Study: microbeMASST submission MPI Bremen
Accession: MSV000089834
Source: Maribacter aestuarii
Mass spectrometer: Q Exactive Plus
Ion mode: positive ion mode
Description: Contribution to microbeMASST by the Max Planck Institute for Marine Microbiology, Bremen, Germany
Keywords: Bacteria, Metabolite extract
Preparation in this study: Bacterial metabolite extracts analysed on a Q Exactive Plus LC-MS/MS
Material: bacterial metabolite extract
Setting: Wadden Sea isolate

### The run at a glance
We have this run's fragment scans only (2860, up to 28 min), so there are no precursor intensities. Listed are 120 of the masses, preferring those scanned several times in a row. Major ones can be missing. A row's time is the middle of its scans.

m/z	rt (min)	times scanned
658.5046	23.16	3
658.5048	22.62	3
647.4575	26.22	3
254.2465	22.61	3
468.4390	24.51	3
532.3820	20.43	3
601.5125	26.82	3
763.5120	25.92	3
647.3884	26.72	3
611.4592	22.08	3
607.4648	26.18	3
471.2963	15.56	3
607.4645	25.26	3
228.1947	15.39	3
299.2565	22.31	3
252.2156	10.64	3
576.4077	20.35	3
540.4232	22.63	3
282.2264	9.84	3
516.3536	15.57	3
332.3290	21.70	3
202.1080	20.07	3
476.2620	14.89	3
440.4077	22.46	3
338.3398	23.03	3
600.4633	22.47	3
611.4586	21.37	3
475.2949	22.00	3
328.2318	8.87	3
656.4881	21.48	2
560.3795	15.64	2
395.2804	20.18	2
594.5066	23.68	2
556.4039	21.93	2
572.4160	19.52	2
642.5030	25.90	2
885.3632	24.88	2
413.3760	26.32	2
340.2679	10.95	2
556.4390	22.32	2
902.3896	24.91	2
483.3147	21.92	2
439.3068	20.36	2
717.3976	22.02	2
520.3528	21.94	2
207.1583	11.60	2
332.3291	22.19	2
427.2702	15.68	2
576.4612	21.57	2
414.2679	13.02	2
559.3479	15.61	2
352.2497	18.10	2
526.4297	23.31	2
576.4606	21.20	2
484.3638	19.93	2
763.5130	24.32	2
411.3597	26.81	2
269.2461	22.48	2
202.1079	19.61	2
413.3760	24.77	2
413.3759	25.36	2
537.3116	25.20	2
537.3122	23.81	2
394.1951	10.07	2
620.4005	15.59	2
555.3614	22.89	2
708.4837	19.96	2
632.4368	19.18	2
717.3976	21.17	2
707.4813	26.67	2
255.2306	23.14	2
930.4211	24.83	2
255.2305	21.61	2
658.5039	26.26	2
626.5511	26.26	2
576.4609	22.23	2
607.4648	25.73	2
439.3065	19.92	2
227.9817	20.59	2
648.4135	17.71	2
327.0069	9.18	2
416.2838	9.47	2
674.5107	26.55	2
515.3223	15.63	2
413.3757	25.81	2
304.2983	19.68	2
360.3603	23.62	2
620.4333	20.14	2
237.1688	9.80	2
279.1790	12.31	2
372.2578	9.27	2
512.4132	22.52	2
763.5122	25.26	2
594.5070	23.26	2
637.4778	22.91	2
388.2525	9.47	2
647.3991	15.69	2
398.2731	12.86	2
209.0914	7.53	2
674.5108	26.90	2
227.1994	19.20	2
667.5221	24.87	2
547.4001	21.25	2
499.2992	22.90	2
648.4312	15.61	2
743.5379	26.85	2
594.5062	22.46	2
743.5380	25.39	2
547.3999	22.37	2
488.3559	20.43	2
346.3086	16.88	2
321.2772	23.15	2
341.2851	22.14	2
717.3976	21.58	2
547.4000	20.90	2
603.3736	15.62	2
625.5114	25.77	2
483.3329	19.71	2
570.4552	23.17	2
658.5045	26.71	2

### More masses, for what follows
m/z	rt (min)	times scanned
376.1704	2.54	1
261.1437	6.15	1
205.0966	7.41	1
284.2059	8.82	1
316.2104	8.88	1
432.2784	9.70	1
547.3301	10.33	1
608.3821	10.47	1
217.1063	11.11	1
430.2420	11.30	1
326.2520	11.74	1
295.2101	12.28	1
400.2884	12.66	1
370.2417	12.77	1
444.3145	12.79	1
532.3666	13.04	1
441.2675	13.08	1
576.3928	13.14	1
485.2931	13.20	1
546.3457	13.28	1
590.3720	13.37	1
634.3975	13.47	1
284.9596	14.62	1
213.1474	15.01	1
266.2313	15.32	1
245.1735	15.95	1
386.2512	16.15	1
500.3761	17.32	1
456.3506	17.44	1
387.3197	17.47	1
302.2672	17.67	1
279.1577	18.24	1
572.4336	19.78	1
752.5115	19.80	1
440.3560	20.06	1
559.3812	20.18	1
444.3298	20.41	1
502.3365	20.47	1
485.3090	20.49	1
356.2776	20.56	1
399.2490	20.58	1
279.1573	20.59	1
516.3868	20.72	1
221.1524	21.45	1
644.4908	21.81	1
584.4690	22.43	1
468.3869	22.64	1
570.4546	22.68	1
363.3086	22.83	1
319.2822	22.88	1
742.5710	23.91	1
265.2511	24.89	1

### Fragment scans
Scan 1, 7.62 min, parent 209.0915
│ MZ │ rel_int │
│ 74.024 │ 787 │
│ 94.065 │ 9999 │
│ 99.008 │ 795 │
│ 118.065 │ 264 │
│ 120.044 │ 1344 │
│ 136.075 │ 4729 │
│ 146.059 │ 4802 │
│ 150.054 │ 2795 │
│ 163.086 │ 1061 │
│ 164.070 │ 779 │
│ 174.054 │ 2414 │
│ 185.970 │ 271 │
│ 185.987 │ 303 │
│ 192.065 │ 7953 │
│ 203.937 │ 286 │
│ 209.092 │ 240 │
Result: Kynurenine, C10H12N2O3, [M+H]+, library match (level 2). SMILES c1(C(=O)CC(N)C(=O)O)ccccc1N.
Fragment ions: 209.092: precursor | 192.065: C10H10NO3+ (NH3 lost) | 174.054: C10H8NO2+ (H2O + NH3 lost) | 164.070: C9H10NO2+ (CH3NO lost) | 163.086: C9H11N2O+ (CH2O2 lost) | 150.054: C8H8NO2+ (C2H5NO lost) | 146.059: C9H8NO+ (CH5NO2 lost) | 136.075: C8H10NO+ (piece *CC(=O)c1ccccc1N) | 120.044: C7H6NO+ (piece *C(=O)c1ccccc1N) | 118.065: C8H8N+ (C2H5NO3 lost) | 99.008: C4H3O3+ (C6H10N2 lost) | 94.065: C6H8N+ (piece *c1ccccc1N) | 74.024: C2H4NO2+ (C8H9NO lost)

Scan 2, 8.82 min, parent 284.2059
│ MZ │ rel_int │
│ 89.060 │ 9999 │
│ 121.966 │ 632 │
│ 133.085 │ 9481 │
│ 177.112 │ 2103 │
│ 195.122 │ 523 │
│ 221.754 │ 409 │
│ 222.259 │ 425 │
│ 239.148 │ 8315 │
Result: Tentatively 3,6,9,12,15-Pentaoxaheptadecan-1-ol, CCOCCOCCOCCOCCOCCO (C12H26O6, [M+NH4]+). (p = 0.54).
Fragment ions: 195.122: C8H19O5+ (C4H11NO lost) | 133.085: C6H13O3+ | 89.060: C4H9O2+
Structure candidates for C12H26O6 [M+NH4]+, most likely first: 3,6,9,12,15-Pentaoxaheptadecan-1-ol, CCOCCOCCOCCOCCOCCO (0.54) | other (0.46)

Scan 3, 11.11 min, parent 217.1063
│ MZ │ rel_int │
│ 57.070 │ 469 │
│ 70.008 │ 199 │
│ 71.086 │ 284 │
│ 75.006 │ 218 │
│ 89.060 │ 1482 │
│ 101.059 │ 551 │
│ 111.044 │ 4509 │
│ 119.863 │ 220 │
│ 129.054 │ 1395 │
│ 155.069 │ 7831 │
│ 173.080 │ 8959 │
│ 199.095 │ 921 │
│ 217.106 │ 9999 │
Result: Tentatively Lactone G (AA-DEG), O=C1CCCCC(=O)OCCOCCO1 (C10H16O5, [M+H]+). (p = 0.61).
Fragment ions: 217.106: precursor | 173.080: C8H13O4+ (C2H4O lost) | 155.069: C8H11O3+ (C2H6O2 lost) | 129.054: C6H9O3+ (C4H8O2 lost) | 111.044: C6H7O2+ (C4H10O3 lost) | 101.059: C5H9O2+ (C5H8O3 lost) | 89.060: C4H9O2+ (C6H8O3 lost) | 57.070: C4H9+ (C6H8O5 lost)
Structure candidates for C10H16O5 [M+H]+, most likely first: Lactone G (AA-DEG), O=C1CCCCC(=O)OCCOCCO1 (0.61) | other (0.39)

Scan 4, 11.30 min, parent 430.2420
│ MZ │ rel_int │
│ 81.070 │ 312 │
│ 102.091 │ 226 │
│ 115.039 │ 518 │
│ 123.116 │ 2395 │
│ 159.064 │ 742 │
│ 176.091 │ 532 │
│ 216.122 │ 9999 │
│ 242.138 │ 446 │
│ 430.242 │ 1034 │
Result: Likely COC(=O)CCC(=O)OCCN1C(C)(C)CC(OC(=O)CCC(=O)OC)CC1(C)C (C21H35NO8, [M+H]+). (p = 0.77). Likely class: Carboxylic acids and derivatives.
Fragment ions: 430.242: precursor | 242.138: C12H20NO4+ (C9H16O4 lost) | 216.122: C10H18NO4+ | 176.091: C7H14NO4+ | 159.064: C7H11O4+ (piece *CCOC(=O)CCC(=O)OC) | 115.039: C5H7O3+ (piece *C(=O)CCC(=O)OC)
Structure candidates for C21H35NO8 [M+H]+, most likely first: COC(=O)CCC(=O)OCCN1C(C)(C)CC(OC(=O)CCC(=O)OC)CC1(C)C (0.77) | other (0.23)

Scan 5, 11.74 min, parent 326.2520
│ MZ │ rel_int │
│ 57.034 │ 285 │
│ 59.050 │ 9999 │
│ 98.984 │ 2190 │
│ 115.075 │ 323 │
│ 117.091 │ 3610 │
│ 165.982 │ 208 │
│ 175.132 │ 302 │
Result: Tentatively PPG (5), CC(O)COC(C)COC(C)COC(C)COC(C)CO (C15H32O6, [M+NH4]+). (p = 0.59). Likely class: Organooxygen compounds.
Fragment ions: 117.091: C6H13O2+ | 59.050: C3H7O+
Structure candidates for C15H32O6 [M+NH4]+, most likely first: PPG (5), CC(O)COC(C)COC(C)COC(C)COC(C)CO (0.59) | OCCCOCCCOCCCOCCCOCCCO (0.19) | other (0.22)

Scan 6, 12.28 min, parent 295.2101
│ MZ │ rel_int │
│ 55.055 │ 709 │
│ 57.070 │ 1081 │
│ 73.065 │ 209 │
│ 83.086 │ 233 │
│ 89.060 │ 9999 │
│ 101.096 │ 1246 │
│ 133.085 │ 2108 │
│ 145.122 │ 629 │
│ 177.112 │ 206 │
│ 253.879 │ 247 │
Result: Tentatively 2-[2-[2-[2-(2-butoxyethoxy)ethoxy]ethoxy]ethoxy]ethanol, CCCCOCCOCCOCCOCCOCCO (C14H30O6, [M+H]+). (p = 0.69). Likely class: Organooxygen compounds.
Fragment ions: 145.122: C8H17O2+ (C6H14O4 lost) | 133.085: C6H13O3+ (C8H18O3 lost) | 101.096: C6H13O+ (C8H18O5 lost) | 89.060: C4H9O2+ | 57.070: C4H9+ | 55.055: C4H7+
Structure candidates for C14H30O6 [M+H]+, most likely first: 2-[2-[2-[2-(2-butoxyethoxy)ethoxy]ethoxy]ethoxy]ethanol, CCCCOCCOCCOCCOCCOCCO (0.69) | other (0.31)

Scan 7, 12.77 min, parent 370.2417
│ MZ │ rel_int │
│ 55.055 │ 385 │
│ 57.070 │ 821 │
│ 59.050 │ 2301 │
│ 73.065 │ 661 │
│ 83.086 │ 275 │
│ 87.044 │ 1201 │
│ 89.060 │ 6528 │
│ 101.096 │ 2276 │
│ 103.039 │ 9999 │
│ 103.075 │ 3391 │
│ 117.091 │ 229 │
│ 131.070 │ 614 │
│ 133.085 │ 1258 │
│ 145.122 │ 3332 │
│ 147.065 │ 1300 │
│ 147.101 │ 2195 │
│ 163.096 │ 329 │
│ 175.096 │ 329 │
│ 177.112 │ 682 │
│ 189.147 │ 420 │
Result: Tentatively CCCCOCCOCCOCCOCCOCCOCC(=O)O (C16H32O8, [M+NH4]+). (p = 0.64).
Fragment ions: 189.147: C10H21O3+ (C6H15NO5 lost) | 177.112: C8H17O4+ (C8H19NO4 lost) | 147.101: C7H15O3+ | 147.065: C6H11O4+ | 145.122: C8H17O2+ | 133.085: C6H13O3+ | 131.070: C6H11O3+ | 103.075: C5H11O2+ | 103.039: C4H7O3+ | 101.096: C6H13O+ | 89.060: C4H9O2+ | 87.044: C4H7O2+ | 73.065: C4H9O+ | 59.050: C3H7O+ | 57.070: C4H9+
Structure candidates for C16H32O8 [M+NH4]+, most likely first: CCCCOCCOCCOCCOCCOCCOCC(=O)O (0.64) | CC(C)(C)OC(=O)COCCOCCOCCOCCOCCO (0.03) | other (0.33)

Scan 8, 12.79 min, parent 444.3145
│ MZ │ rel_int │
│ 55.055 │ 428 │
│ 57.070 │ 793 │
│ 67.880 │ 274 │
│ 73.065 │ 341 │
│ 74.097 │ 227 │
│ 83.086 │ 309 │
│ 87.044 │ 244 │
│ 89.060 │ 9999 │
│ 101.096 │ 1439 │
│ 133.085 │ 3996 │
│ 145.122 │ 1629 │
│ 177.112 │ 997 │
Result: Tentatively CCCCOCCOCCOCCOCCOCCOCCOCCOCCO (C20H42O9, [M+NH4]+). (p = 0.64). Likely class: Organooxygen compounds.
Fragment ions: 177.112: C8H17O4+ | 145.122: C8H17O2+ | 133.085: C6H13O3+ | 101.096: C6H13O+ | 89.060: C4H9O2+ | 57.070: C4H9+ | 55.055: C4H7+
Structure candidates for C20H42O9 [M+NH4]+, most likely first: CCCCOCCOCCOCCOCCOCCOCCOCCOCCO (0.64) | other (0.36)

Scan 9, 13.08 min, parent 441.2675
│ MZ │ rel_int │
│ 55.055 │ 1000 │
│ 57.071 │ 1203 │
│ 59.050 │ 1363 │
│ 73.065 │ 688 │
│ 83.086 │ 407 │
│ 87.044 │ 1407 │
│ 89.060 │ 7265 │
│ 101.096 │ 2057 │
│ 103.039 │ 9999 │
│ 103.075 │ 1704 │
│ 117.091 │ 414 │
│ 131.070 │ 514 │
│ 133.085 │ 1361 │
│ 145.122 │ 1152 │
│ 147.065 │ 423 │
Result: Likely CCCCOCCOCCOCCOCCOCCOCCOCCOCC(=O)O (C20H40O10, [M+H]+). (p = 0.74). Likely class: Carboxylic acids and derivatives.
Fragment ions: 147.065: C6H11O4+ (piece *CCOCCOCC(=O)O) | 145.122: C8H17O2+ (piece *CCOCCOCCCC) | 133.085: C6H13O3+ | 131.070: C6H11O3+ | 117.091: C6H13O2+ (piece *OCCOCCCC) | 103.075: C5H11O2+ | 103.039: C4H7O3+ (piece *CCOCC(=O)O) | 101.096: C6H13O+ (piece *CCOCCCC) | 89.060: C4H9O2+ | 87.044: C4H7O2+ | 83.086: C6H11+ | 73.065: C4H9O+ (piece *OCCCC) | 59.050: C3H7O+ | 57.071: C4H9+ (piece *CCCC) | 55.055: C4H7+
Structure candidates for C20H40O10 [M+H]+, most likely first: CCCCOCCOCCOCCOCCOCCOCCOCCOCC(=O)O (0.74) | other (0.26)

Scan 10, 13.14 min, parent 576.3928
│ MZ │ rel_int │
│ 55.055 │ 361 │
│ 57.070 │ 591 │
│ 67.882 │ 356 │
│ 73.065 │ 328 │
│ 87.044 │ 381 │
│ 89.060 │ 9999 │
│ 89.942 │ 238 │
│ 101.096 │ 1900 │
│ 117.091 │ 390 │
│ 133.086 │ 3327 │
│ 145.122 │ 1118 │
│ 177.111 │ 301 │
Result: Tentatively CCCCOCCOCCOCCOCCOCCOCCOCCOCCOCCOCCOCCO (C26H54O12, [M+NH4]+). (p = 0.67). Likely class: Organooxygen compounds.
Fragment ions: 145.122: C8H17O2+ | 133.086: C6H13O3+ | 101.096: C6H13O+ | 89.060: C4H9O2+ | 57.070: C4H9+
Structure candidates for C26H54O12 [M+NH4]+, most likely first: CCCCOCCOCCOCCOCCOCCOCCOCCOCCOCCOCCOCCO (0.67) | other (0.33)

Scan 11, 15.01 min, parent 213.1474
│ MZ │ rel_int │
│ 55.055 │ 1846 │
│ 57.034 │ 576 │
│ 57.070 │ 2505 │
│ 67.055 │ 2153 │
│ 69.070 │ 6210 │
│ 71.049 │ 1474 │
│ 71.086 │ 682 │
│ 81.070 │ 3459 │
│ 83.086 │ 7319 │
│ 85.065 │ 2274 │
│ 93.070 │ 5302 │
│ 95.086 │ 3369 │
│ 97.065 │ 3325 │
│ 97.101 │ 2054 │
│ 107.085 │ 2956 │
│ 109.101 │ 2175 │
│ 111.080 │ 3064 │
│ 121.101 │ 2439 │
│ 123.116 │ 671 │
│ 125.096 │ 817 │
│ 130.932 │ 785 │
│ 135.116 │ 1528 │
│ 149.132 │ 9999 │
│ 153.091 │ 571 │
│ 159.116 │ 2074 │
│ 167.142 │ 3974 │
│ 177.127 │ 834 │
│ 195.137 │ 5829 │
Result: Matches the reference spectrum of Dodecanedioic acid. Formula C12H22O4, ion [M+H-H2O]+, structure O=C(O)CCCCCCCCCCC(=O)O. Chain, branch and double-bond positions are not determined. Class: Fatty Acyls.
Fragment ions: 195.137: C12H19O2+ (H2O lost) | 177.127: C12H17O+ (2 H2O lost) | 167.142: C11H19O+ (CH2O2 lost) | 159.116: C12H15+ (3 H2O lost) | 149.132: C11H17+ (CH2O2 + H2O lost) | 135.116: C10H15+ (C2H6O3 lost) | 125.096: C8H13O+ (C4H8O2 lost) | 121.101: C9H13+ (C3H8O3 lost) | 111.080: C7H11O+ (C5H10O2 lost) | 109.101: C8H13+ (C4H8O3 lost) | 107.085: C8H11+ (C4H10O3 lost) | 97.101: C7H13+ (C5H8O3 lost) | 97.065: C6H9O+ (C6H12O2 lost) | 95.086: C7H11+ (C5H10O3 lost) | 93.070: C7H9+ (C5H12O3 lost) | 85.065: C5H9O+ (C7H12O2 lost) | 83.086: C6H11+ (C6H10O3 lost) | 81.070: C6H9+ (C6H12O3 lost) | 71.086: C5H11+ (C7H10O3 lost) | 71.049: C4H7O+ (C8H14O2 lost) | 69.070: C5H9+ (C7H12O3 lost) | 67.055: C5H7+ (C7H14O3 lost) | 57.070: C4H9+ (C8H12O3 lost) | 57.034: C3H5O+ (C9H16O2 lost) | 55.055: C4H7+ (C8H14O3 lost)

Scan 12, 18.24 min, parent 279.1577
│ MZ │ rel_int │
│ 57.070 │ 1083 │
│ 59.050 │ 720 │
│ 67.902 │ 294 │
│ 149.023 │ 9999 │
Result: Tentatively Dibutyl phthalate, CCCCOC(=O)c1ccccc1C(=O)OCCCC or a related isomer (C16H22O4, [M+H]+). (p = 0.53). Likely class: Benzene and substituted derivatives.
Fragment ions: 149.023: C8H5O3+ (C8H18O lost) | 59.050: C3H7O+ | 57.070: C4H9+

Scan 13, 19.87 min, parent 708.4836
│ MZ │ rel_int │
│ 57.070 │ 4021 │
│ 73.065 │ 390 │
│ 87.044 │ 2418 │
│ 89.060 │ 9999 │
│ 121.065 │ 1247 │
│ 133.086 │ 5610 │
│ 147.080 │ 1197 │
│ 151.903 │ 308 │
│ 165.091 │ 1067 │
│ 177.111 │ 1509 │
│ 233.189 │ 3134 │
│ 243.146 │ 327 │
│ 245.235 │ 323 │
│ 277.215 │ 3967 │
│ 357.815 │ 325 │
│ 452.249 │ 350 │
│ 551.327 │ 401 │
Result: Likely Octoxynol-11, CC(C)(C)CC(C)(C)c1ccc(OCCOCCOCCOCCOCCOCCOCCOCCOCCOCCOCCO)cc1 (C36H66O12, [M+NH4]+). (p = 0.75). Likely class: Benzene and substituted derivatives.
Fragment ions: 233.189: C16H25O+ (piece *CCOc1ccc(C(C)(C)CC(C)(C)C)cc1) | 177.111: C8H17O4+ (piece *CCOCCOCCOCCO) | 165.091: C10H13O2+ | 147.080: C10H11O+ | 133.086: C6H13O3+ (piece *CCOCCOCCO) | 121.065: C8H9O+ | 89.060: C4H9O2+ (piece *CCOCCO) | 87.044: C4H7O2+ | 57.070: C4H9+ (piece *C(C)(C)C)
Structure candidates for C36H66O12 [M+NH4]+, most likely first: Octoxynol-11, CC(C)(C)CC(C)(C)c1ccc(OCCOCCOCCOCCOCCOCCOCCOCCOCCOCCOCCO)cc1 (0.75) | CCCCCCCCc1ccc(OCCOCCOCCOCCOCCOCCOCCOCCOCCOCCOCCO)cc1 (0.03) | other (0.22)

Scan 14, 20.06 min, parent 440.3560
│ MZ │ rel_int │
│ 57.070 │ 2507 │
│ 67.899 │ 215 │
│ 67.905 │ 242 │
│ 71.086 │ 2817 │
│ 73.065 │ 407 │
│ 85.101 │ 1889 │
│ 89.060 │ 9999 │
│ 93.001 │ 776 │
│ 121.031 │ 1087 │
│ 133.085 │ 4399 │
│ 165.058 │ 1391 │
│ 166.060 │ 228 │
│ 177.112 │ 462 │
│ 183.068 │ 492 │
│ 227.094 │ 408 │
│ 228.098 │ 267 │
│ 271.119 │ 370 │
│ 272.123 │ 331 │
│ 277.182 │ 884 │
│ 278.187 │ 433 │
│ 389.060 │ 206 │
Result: Tentatively CCCCCCCCCCOCCOCCOCCOCCOCCOCCO or a related isomer (C22H46O7, [M+NH4]+). (p = 0.60). Likely class: Organooxygen compounds.
Fragment ions: 177.112: C8H17O4+ | 133.085: C6H13O3+ | 89.060: C4H9O2+ | 85.101: C6H13+ | 73.065: C4H9O+ | 71.086: C5H11+ | 57.070: C4H9+

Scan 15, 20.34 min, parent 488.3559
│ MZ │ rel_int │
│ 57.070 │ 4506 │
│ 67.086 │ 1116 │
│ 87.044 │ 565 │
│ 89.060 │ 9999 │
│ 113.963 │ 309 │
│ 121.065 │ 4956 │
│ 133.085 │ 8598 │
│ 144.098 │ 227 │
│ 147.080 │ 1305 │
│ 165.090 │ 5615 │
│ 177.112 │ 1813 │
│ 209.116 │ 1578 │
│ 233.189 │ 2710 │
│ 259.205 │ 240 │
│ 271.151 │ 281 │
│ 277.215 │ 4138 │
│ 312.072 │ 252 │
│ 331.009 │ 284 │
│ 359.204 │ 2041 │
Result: Likely CC(C)(C)CC(C)(C)c1ccc(OCCOCCOCCOCCOCCOCCO)cc1 (C26H46O7, [M+NH4]+). (p = 0.77). Likely class: Benzene and substituted derivatives.
Fragment ions: 233.189: C16H25O+ (piece *CCOc1ccc(C(C)(C)CC(C)(C)C)cc1) | 209.116: C12H17O3+ | 165.090: C10H13O2+ | 147.080: C10H11O+ | 121.065: C8H9O+ | 87.044: C4H7O2+ | 57.070: C4H9+ (piece *C(C)(C)C)
Structure candidates for C26H46O7 [M+NH4]+, most likely first: CC(C)(C)CC(C)(C)c1ccc(OCCOCCOCCOCCOCCOCCO)cc1 (0.77) | other (0.23)

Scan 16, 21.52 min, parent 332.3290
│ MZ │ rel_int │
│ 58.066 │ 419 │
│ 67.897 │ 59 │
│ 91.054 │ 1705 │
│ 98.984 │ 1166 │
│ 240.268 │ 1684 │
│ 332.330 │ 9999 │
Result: [M]+ of C23H42N: Benzyl-dimethyl-tetradecylammonium, CCCCCCCCCCCCCC[N+](C)(C)Cc1ccccc1, or an isomer much like it. (p = 0.97). Likely class: Benzene and substituted derivatives.
Fragment ions: 332.330: precursor | 240.268: C16H34N+ (C7H8 lost) | 91.054: C7H7+ | 58.066: C3H8N+

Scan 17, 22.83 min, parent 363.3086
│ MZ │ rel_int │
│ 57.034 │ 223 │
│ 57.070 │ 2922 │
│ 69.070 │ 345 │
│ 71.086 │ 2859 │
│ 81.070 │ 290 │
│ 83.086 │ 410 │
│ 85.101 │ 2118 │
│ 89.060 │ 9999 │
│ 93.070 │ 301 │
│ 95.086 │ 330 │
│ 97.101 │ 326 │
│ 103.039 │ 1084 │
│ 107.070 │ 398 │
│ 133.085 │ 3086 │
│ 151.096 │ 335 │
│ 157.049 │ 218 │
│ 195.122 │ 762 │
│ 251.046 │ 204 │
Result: [M+H]+ of C20H42O5. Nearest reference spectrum 3,6,9,12-Tetraoxatetracosan-1-ol, CCCCCCCCCCCCOCCOCCOCCOCCO; the fit is partial, so an isomer is as likely. Chain, branch and double-bond positions are not determined.
Fragment ions: 195.122: C8H19O5+ (C12H24 lost) | 151.096: C6H15O4+ | 107.070: C4H11O3+ | 97.101: C7H13+ | 85.101: C6H13+ | 83.086: C6H11+ | 71.086: C5H11+ | 69.070: C5H9+ | 57.070: C4H9+

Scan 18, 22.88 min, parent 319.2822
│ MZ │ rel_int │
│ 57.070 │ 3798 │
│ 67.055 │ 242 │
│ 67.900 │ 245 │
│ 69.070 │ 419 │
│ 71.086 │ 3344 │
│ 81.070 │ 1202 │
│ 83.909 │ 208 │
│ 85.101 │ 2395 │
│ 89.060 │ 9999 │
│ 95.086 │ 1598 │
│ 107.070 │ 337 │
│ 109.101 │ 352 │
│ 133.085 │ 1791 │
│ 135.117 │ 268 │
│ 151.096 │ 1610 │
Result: Level 2: Triethylene Glycol Monododecyl Ether | C18H38O4 | [M+H]+ | CCCCCCCCCCCCOCCOCCOCCO Branching and double-bond position are not determined by this spectrum.
Fragment ions: 151.096: C6H15O4+ (C12H24 lost) | 107.070: C4H11O3+ | 85.101: C6H13+ | 71.086: C5H11+ | 57.070: C4H9+

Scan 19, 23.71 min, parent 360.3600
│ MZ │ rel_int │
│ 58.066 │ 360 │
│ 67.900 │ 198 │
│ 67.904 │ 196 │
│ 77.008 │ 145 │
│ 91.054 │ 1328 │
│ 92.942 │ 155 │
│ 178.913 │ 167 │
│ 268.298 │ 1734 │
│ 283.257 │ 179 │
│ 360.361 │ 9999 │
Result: [M]+ of C25H46N: Cetalkonium, CCCCCCCCCCCCCCCC[N+](C)(C)Cc1ccccc1, or an isomer much like it.

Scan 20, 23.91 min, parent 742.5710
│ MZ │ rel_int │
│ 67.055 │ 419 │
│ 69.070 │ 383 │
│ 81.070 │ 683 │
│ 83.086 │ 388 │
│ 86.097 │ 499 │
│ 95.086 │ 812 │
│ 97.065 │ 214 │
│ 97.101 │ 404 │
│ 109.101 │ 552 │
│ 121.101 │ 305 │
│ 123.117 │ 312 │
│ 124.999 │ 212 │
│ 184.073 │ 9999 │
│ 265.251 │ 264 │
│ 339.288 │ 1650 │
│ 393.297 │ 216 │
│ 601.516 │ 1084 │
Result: Level 3: PC O-34:3 | C42H80NO7P | [M+H]+. Only the total of carbons and double bonds is known.
Fragment ions: 184.073: C5H15NO4P+ | 109.101: C8H13+ | 97.101: C7H13+ | 95.086: C7H11+ | 86.097: C5H12N+ | 81.070: C6H9+ | 67.055: C5H7+

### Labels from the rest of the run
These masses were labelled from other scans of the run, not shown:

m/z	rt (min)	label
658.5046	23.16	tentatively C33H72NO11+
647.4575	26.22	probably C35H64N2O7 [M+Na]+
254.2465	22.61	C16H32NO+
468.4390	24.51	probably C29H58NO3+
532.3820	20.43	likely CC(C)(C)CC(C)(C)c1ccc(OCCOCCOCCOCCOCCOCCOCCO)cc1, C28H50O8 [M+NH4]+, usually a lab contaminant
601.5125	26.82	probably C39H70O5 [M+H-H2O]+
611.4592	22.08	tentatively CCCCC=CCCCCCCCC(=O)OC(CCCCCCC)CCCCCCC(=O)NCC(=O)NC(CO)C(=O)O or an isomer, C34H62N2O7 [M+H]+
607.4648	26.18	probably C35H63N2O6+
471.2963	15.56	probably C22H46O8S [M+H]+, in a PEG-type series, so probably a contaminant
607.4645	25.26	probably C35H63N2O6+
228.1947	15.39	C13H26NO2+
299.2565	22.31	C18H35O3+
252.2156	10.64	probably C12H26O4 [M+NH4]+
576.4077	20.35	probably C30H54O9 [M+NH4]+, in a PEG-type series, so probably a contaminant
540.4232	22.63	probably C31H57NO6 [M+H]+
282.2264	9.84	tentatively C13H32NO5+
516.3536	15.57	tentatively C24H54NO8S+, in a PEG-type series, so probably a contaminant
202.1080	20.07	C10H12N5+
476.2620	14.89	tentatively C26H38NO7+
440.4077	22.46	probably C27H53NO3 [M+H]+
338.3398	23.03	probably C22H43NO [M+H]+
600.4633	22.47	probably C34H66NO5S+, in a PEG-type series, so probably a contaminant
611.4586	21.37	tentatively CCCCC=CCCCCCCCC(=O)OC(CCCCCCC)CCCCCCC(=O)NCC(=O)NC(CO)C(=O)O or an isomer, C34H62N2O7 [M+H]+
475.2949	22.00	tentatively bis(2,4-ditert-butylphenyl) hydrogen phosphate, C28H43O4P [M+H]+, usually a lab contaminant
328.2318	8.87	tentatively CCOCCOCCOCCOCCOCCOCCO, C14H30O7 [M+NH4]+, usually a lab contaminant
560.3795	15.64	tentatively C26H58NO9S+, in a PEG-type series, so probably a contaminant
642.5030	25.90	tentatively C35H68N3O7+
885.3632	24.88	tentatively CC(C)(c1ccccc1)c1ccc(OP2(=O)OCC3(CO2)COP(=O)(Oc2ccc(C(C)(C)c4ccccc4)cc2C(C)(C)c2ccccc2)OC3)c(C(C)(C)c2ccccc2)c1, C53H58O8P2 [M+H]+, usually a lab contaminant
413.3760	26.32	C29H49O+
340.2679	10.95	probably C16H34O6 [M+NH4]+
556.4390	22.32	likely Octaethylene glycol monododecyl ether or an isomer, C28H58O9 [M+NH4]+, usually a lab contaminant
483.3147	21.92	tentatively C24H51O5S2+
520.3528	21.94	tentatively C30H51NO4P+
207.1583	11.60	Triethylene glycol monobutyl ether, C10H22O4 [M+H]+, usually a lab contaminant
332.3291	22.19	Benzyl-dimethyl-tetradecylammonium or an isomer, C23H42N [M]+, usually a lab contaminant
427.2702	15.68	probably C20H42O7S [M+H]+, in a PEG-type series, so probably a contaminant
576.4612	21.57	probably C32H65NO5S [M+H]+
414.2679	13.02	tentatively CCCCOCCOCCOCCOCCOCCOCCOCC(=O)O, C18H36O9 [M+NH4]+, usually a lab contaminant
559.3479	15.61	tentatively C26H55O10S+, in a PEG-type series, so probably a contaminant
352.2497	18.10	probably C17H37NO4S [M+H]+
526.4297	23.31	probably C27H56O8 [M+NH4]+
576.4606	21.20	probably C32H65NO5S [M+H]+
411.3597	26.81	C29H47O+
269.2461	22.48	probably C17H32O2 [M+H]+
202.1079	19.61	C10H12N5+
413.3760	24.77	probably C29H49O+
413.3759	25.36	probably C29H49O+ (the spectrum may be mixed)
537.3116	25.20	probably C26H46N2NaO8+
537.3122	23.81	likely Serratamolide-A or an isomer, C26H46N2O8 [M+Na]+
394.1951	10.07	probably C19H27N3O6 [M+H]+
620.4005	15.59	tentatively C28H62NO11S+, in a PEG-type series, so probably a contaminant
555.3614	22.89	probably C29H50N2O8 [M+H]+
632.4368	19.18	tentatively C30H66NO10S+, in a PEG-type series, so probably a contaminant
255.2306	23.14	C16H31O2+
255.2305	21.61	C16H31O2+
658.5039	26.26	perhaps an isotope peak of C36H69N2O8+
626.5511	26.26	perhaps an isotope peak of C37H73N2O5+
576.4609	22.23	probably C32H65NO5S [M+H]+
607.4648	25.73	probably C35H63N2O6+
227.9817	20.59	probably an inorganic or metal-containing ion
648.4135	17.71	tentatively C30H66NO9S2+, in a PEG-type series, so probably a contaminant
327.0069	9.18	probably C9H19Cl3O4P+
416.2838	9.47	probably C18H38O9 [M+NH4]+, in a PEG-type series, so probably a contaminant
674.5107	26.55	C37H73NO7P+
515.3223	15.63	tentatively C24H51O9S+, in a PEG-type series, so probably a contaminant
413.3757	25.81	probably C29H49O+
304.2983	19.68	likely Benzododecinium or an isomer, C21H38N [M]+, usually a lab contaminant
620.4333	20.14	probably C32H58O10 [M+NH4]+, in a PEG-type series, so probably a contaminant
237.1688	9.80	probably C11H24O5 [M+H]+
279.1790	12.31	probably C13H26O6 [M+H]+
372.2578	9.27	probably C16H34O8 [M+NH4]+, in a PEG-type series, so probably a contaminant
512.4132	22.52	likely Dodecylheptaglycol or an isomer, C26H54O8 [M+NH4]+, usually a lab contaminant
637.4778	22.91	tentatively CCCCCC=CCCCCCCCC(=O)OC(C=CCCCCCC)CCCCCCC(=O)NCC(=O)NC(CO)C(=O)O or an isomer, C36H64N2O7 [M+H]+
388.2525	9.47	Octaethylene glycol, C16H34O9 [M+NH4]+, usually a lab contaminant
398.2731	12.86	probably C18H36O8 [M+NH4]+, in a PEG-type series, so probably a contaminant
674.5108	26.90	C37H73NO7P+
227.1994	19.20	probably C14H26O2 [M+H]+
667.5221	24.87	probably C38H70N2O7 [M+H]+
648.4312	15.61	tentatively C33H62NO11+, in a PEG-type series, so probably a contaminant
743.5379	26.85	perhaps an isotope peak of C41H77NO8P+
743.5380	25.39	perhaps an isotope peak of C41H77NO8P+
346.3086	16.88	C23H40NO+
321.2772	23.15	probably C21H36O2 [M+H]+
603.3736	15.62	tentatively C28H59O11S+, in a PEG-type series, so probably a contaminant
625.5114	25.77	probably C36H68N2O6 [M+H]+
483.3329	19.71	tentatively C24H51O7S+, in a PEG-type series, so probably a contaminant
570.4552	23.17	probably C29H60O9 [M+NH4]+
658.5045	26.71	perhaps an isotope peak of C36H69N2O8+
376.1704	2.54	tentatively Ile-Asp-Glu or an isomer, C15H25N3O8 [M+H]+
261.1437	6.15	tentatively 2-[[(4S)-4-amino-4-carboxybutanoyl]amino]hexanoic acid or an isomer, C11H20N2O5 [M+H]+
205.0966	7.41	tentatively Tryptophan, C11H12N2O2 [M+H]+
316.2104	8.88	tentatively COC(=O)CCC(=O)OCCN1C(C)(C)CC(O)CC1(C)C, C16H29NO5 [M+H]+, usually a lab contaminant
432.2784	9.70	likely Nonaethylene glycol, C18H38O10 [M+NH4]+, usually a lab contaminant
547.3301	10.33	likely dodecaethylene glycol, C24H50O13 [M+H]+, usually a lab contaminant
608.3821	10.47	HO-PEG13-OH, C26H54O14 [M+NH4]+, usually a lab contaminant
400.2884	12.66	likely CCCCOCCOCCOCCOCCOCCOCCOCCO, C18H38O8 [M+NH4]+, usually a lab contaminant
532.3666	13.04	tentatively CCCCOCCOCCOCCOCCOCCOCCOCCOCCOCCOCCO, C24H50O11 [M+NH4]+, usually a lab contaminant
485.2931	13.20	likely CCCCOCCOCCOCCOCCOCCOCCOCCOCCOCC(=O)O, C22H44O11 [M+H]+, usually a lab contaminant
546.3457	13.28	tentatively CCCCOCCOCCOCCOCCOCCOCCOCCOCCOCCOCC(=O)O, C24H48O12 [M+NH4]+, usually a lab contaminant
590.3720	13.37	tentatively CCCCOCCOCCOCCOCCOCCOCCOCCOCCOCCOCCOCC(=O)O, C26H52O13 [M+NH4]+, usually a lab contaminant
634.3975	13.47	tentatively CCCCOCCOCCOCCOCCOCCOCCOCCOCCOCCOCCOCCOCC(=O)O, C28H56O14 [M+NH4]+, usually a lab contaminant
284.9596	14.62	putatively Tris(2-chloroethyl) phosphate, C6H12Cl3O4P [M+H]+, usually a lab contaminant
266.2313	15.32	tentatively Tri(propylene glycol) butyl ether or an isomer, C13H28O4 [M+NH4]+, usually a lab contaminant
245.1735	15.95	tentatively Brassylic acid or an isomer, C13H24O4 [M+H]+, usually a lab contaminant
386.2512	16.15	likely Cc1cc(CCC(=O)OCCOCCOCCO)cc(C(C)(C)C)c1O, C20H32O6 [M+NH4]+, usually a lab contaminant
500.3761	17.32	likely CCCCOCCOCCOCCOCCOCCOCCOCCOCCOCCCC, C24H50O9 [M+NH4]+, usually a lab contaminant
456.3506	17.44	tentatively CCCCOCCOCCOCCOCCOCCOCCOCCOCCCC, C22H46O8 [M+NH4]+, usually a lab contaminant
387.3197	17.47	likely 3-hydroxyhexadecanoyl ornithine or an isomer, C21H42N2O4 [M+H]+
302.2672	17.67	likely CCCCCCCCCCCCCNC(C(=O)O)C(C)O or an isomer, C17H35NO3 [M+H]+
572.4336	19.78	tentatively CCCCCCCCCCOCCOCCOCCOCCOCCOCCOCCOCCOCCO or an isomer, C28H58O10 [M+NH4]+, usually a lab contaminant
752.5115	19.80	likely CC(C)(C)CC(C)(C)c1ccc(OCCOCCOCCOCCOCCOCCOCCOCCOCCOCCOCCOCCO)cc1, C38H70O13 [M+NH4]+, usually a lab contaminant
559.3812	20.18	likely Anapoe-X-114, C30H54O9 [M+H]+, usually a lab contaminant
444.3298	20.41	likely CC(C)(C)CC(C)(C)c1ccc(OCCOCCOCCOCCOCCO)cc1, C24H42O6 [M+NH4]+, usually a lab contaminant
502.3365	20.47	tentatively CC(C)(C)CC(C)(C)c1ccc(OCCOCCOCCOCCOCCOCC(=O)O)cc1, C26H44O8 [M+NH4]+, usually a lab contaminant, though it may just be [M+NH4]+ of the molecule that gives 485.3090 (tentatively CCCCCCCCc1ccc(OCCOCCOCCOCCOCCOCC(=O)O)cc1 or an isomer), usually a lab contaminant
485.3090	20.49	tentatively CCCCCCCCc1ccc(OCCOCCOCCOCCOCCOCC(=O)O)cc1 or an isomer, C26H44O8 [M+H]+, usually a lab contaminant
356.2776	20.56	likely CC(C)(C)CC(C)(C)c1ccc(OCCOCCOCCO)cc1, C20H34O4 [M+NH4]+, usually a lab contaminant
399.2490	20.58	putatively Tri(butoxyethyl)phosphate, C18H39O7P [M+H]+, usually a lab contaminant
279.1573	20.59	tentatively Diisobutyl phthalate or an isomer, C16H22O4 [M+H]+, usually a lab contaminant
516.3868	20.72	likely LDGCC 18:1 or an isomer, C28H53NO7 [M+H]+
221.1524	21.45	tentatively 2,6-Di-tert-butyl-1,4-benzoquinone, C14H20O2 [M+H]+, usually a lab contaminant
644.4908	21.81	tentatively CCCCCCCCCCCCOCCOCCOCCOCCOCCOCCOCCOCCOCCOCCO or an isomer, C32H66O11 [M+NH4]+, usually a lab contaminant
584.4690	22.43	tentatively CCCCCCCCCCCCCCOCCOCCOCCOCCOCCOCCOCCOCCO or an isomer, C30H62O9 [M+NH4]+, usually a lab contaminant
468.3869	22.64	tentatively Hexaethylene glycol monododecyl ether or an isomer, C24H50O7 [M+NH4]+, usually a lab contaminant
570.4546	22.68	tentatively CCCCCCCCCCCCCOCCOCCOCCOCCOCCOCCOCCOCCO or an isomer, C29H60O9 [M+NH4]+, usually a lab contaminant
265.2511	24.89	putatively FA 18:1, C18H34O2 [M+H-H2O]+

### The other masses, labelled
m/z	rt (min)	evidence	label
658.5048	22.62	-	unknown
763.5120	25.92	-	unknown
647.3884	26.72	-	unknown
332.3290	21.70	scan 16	Benzyl-dimethyl-tetradecylammonium or an isomer, C23H42N [M]+, usually a lab contaminant
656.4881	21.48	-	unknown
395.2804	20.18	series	likely a PEG-type polymer or detergent, one of a series 44.026 Da apart in neutral mass
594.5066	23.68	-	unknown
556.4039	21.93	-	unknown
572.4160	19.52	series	likely a PEG-type polymer or detergent, one of a series 44.026 Da apart in neutral mass
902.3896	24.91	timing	probably [M+NH4]+ of the molecule that gives 885.3632 (C53H58O8P2), usually a lab contaminant
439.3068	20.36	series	likely a PEG-type polymer or detergent, one of a series 44.026 Da apart in neutral mass
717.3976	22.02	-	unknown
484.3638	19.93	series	likely a PEG-type polymer or detergent, one of a series 44.026 Da apart in neutral mass
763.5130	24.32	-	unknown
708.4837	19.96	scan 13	likely Octoxynol-11, C36H66O12 [M+NH4]+, usually a lab contaminant
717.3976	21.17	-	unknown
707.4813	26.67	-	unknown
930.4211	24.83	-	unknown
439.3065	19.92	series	likely a PEG-type polymer or detergent, one of a series 44.026 Da apart in neutral mass
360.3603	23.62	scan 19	likely Cetalkonium or an isomer, C25H46N [M]+, usually a lab contaminant
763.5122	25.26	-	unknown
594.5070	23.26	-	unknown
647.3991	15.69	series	likely a PEG-type polymer or detergent, one of a series 44.026 Da apart in neutral mass
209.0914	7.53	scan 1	putatively Kynurenine, C10H12N2O3 [M+H]+
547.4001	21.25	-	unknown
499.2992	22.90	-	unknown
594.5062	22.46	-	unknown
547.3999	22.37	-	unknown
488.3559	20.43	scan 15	likely CC(C)(C)CC(C)(C)c1ccc(OCCOCCOCCOCCOCCOCCO)cc1, C26H46O7 [M+NH4]+, usually a lab contaminant
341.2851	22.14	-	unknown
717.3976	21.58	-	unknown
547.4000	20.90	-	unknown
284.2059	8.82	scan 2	tentatively 3,6,9,12,15-Pentaoxaheptadecan-1-ol, C12H26O6 [M+NH4]+, usually a lab contaminant
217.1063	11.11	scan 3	tentatively Lactone G (AA-DEG), C10H16O5 [M+H]+, usually a lab contaminant
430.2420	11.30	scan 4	likely COC(=O)CCC(=O)OCCN1C(C)(C)CC(OC(=O)CCC(=O)OC)CC1(C)C, C21H35NO8 [M+H]+, usually a lab contaminant
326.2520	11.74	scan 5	tentatively PPG (5), C15H32O6 [M+NH4]+, usually a lab contaminant
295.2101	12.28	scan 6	tentatively 2-[2-[2-[2-(2-butoxyethoxy)ethoxy]ethoxy]ethoxy]ethanol, C14H30O6 [M+H]+, usually a lab contaminant
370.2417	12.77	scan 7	tentatively CCCCOCCOCCOCCOCCOCCOCC(=O)O, C16H32O8 [M+NH4]+, usually a lab contaminant
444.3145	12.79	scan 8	tentatively CCCCOCCOCCOCCOCCOCCOCCOCCOCCO, C20H42O9 [M+NH4]+, usually a lab contaminant
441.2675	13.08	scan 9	likely CCCCOCCOCCOCCOCCOCCOCCOCCOCC(=O)O, C20H40O10 [M+H]+, usually a lab contaminant
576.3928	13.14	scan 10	tentatively CCCCOCCOCCOCCOCCOCCOCCOCCOCCOCCOCCOCCO, C26H54O12 [M+NH4]+, usually a lab contaminant
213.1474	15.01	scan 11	putatively Dodecanedioic acid or an isomer, C12H22O4 [M+H-H2O]+
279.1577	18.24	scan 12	tentatively Dibutyl phthalate or an isomer, C16H22O4 [M+H]+, usually a lab contaminant
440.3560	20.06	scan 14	tentatively CCCCCCCCCCOCCOCCOCCOCCOCCOCCO or an isomer, C22H46O7 [M+NH4]+, usually a lab contaminant
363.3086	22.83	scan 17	tentatively 3,6,9,12-Tetraoxatetracosan-1-ol or an isomer, C20H42O5 [M+H]+, usually a lab contaminant
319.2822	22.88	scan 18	putatively Triethylene Glycol Monododecyl Ether or an isomer, C18H38O4 [M+H]+, usually a lab contaminant
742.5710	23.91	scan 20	PC O-34:3, C42H80NO7P [M+H]+

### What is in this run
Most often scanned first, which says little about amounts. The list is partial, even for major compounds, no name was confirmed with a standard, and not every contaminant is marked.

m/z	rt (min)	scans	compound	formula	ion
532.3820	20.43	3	likely CC(C)(C)CC(C)(C)c1ccc(OCCOCCOCCOCCOCCOCCOCCO)cc1, usually a lab contaminant	C28H50O8	[M+NH4]+
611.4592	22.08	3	tentatively CCCCC=CCCCCCCCC(=O)OC(CCCCCCC)CCCCCCC(=O)NCC(=O)NC(CO)C(=O)O or an isomer	C34H62N2O7	[M+H]+
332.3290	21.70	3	Benzyl-dimethyl-tetradecylammonium or an isomer, usually a lab contaminant	C23H42N	[M]+
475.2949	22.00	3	tentatively bis(2,4-ditert-butylphenyl) hydrogen phosphate, usually a lab contaminant	C28H43O4P	[M+H]+
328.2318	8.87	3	tentatively CCOCCOCCOCCOCCOCCOCCO, usually a lab contaminant	C14H30O7	[M+NH4]+
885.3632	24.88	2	tentatively CC(C)(c1ccccc1)c1ccc(OP2(=O)OCC3(CO2)COP(=O)(Oc2ccc(C(C)(C)c4ccccc4)cc2C(C)(C)c2ccccc2)OC3)c(C(C)(C)c2ccccc2)c1, usually a lab contaminant	C53H58O8P2	[M+H]+
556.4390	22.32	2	likely Octaethylene glycol monododecyl ether or an isomer, usually a lab contaminant	C28H58O9	[M+NH4]+
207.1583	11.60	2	Triethylene glycol monobutyl ether, usually a lab contaminant	C10H22O4	[M+H]+
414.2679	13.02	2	tentatively CCCCOCCOCCOCCOCCOCCOCCOCC(=O)O, usually a lab contaminant	C18H36O9	[M+NH4]+
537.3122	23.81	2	likely Serratamolide-A or an isomer	C26H46N2O8	[M+Na]+
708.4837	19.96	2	likely Octoxynol-11, usually a lab contaminant	C36H66O12	[M+NH4]+
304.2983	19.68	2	likely Benzododecinium or an isomer, usually a lab contaminant	C21H38N	[M]+
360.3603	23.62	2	likely Cetalkonium or an isomer, usually a lab contaminant	C25H46N	[M]+
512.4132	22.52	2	likely Dodecylheptaglycol or an isomer, usually a lab contaminant	C26H54O8	[M+NH4]+
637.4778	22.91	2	tentatively CCCCCC=CCCCCCCCC(=O)OC(C=CCCCCCC)CCCCCCC(=O)NCC(=O)NC(CO)C(=O)O or an isomer	C36H64N2O7	[M+H]+
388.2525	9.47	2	Octaethylene glycol, usually a lab contaminant	C16H34O9	[M+NH4]+
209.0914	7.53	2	putatively Kynurenine	C10H12N2O3	[M+H]+
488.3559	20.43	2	likely CC(C)(C)CC(C)(C)c1ccc(OCCOCCOCCOCCOCCOCCO)cc1, usually a lab contaminant	C26H46O7	[M+NH4]+
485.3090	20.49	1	tentatively CCCCCCCCc1ccc(OCCOCCOCCOCCOCCOCC(=O)O)cc1 or an isomer, usually a lab contaminant	C26H44O8	[M+H]+
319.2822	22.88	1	putatively Triethylene Glycol Monododecyl Ether or an isomer, usually a lab contaminant	C18H38O4	[M+H]+
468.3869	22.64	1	tentatively Hexaethylene glycol monododecyl ether or an isomer, usually a lab contaminant	C24H50O7	[M+NH4]+
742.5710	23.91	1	PC O-34:3	C42H80NO7P	[M+H]+
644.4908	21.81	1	tentatively CCCCCCCCCCCCOCCOCCOCCOCCOCCOCCOCCOCCOCCOCCO or an isomer, usually a lab contaminant	C32H66O11	[M+NH4]+
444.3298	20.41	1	likely CC(C)(C)CC(C)(C)c1ccc(OCCOCCOCCOCCOCCO)cc1, usually a lab contaminant	C24H42O6	[M+NH4]+
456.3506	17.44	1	tentatively CCCCOCCOCCOCCOCCOCCOCCOCCOCCCC, usually a lab contaminant	C22H46O8	[M+NH4]+
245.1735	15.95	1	tentatively Brassylic acid or an isomer, usually a lab contaminant	C13H24O4	[M+H]+
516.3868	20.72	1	likely LDGCC 18:1 or an isomer	C28H53NO7	[M+H]+
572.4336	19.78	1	tentatively CCCCCCCCCCOCCOCCOCCOCCOCCOCCOCCOCCOCCO or an isomer, usually a lab contaminant	C28H58O10	[M+NH4]+
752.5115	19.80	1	likely CC(C)(C)CC(C)(C)c1ccc(OCCOCCOCCOCCOCCOCCOCCOCCOCCOCCOCCOCCO)cc1, usually a lab contaminant	C38H70O13	[M+NH4]+
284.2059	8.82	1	tentatively 3,6,9,12,15-Pentaoxaheptadecan-1-ol, usually a lab contaminant	C12H26O6	[M+NH4]+
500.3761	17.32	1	likely CCCCOCCOCCOCCOCCOCCOCCOCCOCCOCCCC, usually a lab contaminant	C24H50O9	[M+NH4]+
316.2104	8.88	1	tentatively COC(=O)CCC(=O)OCCN1C(C)(C)CC(O)CC1(C)C, usually a lab contaminant	C16H29NO5	[M+H]+
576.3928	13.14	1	tentatively CCCCOCCOCCOCCOCCOCCOCCOCCOCCOCCOCCOCCO, usually a lab contaminant	C26H54O12	[M+NH4]+
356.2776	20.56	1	likely CC(C)(C)CC(C)(C)c1ccc(OCCOCCOCCO)cc1, usually a lab contaminant	C20H34O4	[M+NH4]+
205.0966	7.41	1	tentatively Tryptophan	C11H12N2O2	[M+H]+
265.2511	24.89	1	putatively FA 18:1	C18H34O2	[M+H-H2O]+
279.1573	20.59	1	tentatively Diisobutyl phthalate or an isomer, usually a lab contaminant	C16H22O4	[M+H]+
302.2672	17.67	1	likely CCCCCCCCCCCCCNC(C(=O)O)C(C)O or an isomer	C17H35NO3	[M+H]+
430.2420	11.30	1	likely COC(=O)CCC(=O)OCCN1C(C)(C)CC(OC(=O)CCC(=O)OC)CC1(C)C, usually a lab contaminant	C21H35NO8	[M+H]+
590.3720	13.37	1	tentatively CCCCOCCOCCOCCOCCOCCOCCOCCOCCOCCOCCOCC(=O)O, usually a lab contaminant	C26H52O13	[M+NH4]+
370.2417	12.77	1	tentatively CCCCOCCOCCOCCOCCOCCOCC(=O)O, usually a lab contaminant	C16H32O8	[M+NH4]+
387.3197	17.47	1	likely 3-hydroxyhexadecanoyl ornithine or an isomer	C21H42N2O4	[M+H]+
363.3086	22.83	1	tentatively 3,6,9,12-Tetraoxatetracosan-1-ol or an isomer, usually a lab contaminant	C20H42O5	[M+H]+
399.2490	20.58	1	putatively Tri(butoxyethyl)phosphate, usually a lab contaminant	C18H39O7P	[M+H]+
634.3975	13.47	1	tentatively CCCCOCCOCCOCCOCCOCCOCCOCCOCCOCCOCCOCCOCC(=O)O, usually a lab contaminant	C28H56O14	[M+NH4]+
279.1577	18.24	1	tentatively Dibutyl phthalate or an isomer, usually a lab contaminant	C16H22O4	[M+H]+
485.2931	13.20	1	likely CCCCOCCOCCOCCOCCOCCOCCOCCOCCOCC(=O)O, usually a lab contaminant	C22H44O11	[M+H]+
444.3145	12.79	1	tentatively CCCCOCCOCCOCCOCCOCCOCCOCCOCCO, usually a lab contaminant	C20H42O9	[M+NH4]+
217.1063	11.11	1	tentatively Lactone G (AA-DEG), usually a lab contaminant	C10H16O5	[M+H]+
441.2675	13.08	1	likely CCCCOCCOCCOCCOCCOCCOCCOCCOCC(=O)O, usually a lab contaminant	C20H40O10	[M+H]+
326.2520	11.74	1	tentatively PPG (5), usually a lab contaminant	C15H32O6	[M+NH4]+
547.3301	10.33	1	likely dodecaethylene glycol, usually a lab contaminant	C24H50O13	[M+H]+
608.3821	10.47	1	HO-PEG13-OH, usually a lab contaminant	C26H54O14	[M+NH4]+
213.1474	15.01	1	putatively Dodecanedioic acid or an isomer	C12H22O4	[M+H-H2O]+
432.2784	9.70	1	likely Nonaethylene glycol, usually a lab contaminant	C18H38O10	[M+NH4]+
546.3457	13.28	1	tentatively CCCCOCCOCCOCCOCCOCCOCCOCCOCCOCCOCC(=O)O, usually a lab contaminant	C24H48O12	[M+NH4]+
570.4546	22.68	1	tentatively CCCCCCCCCCCCCOCCOCCOCCOCCOCCOCCOCCOCCO or an isomer, usually a lab contaminant	C29H60O9	[M+NH4]+
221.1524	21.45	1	tentatively 2,6-Di-tert-butyl-1,4-benzoquinone, usually a lab contaminant	C14H20O2	[M+H]+
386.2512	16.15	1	likely Cc1cc(CCC(=O)OCCOCCOCCO)cc(C(C)(C)C)c1O, usually a lab contaminant	C20H32O6	[M+NH4]+
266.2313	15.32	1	tentatively Tri(propylene glycol) butyl ether or an isomer, usually a lab contaminant	C13H28O4	[M+NH4]+
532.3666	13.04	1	tentatively CCCCOCCOCCOCCOCCOCCOCCOCCOCCOCCOCCO, usually a lab contaminant	C24H50O11	[M+NH4]+
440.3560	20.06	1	tentatively CCCCCCCCCCOCCOCCOCCOCCOCCOCCO or an isomer, usually a lab contaminant	C22H46O7	[M+NH4]+
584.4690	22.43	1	tentatively CCCCCCCCCCCCCCOCCOCCOCCOCCOCCOCCOCCOCCO or an isomer, usually a lab contaminant	C30H62O9	[M+NH4]+
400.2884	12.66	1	likely CCCCOCCOCCOCCOCCOCCOCCOCCO, usually a lab contaminant	C18H38O8	[M+NH4]+
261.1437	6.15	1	tentatively 2-[[(4S)-4-amino-4-carboxybutanoyl]amino]hexanoic acid or an isomer	C11H20N2O5	[M+H]+
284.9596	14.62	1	putatively Tris(2-chloroethyl) phosphate, usually a lab contaminant	C6H12Cl3O4P	[M+H]+
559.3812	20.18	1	likely Anapoe-X-114, usually a lab contaminant	C30H54O9	[M+H]+
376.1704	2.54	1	tentatively Ile-Asp-Glu or an isomer	C15H25N3O8	[M+H]+
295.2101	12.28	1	tentatively 2-[2-[2-[2-(2-butoxyethoxy)ethoxy]ethoxy]ethoxy]ethanol, usually a lab contaminant	C14H30O6	[M+H]+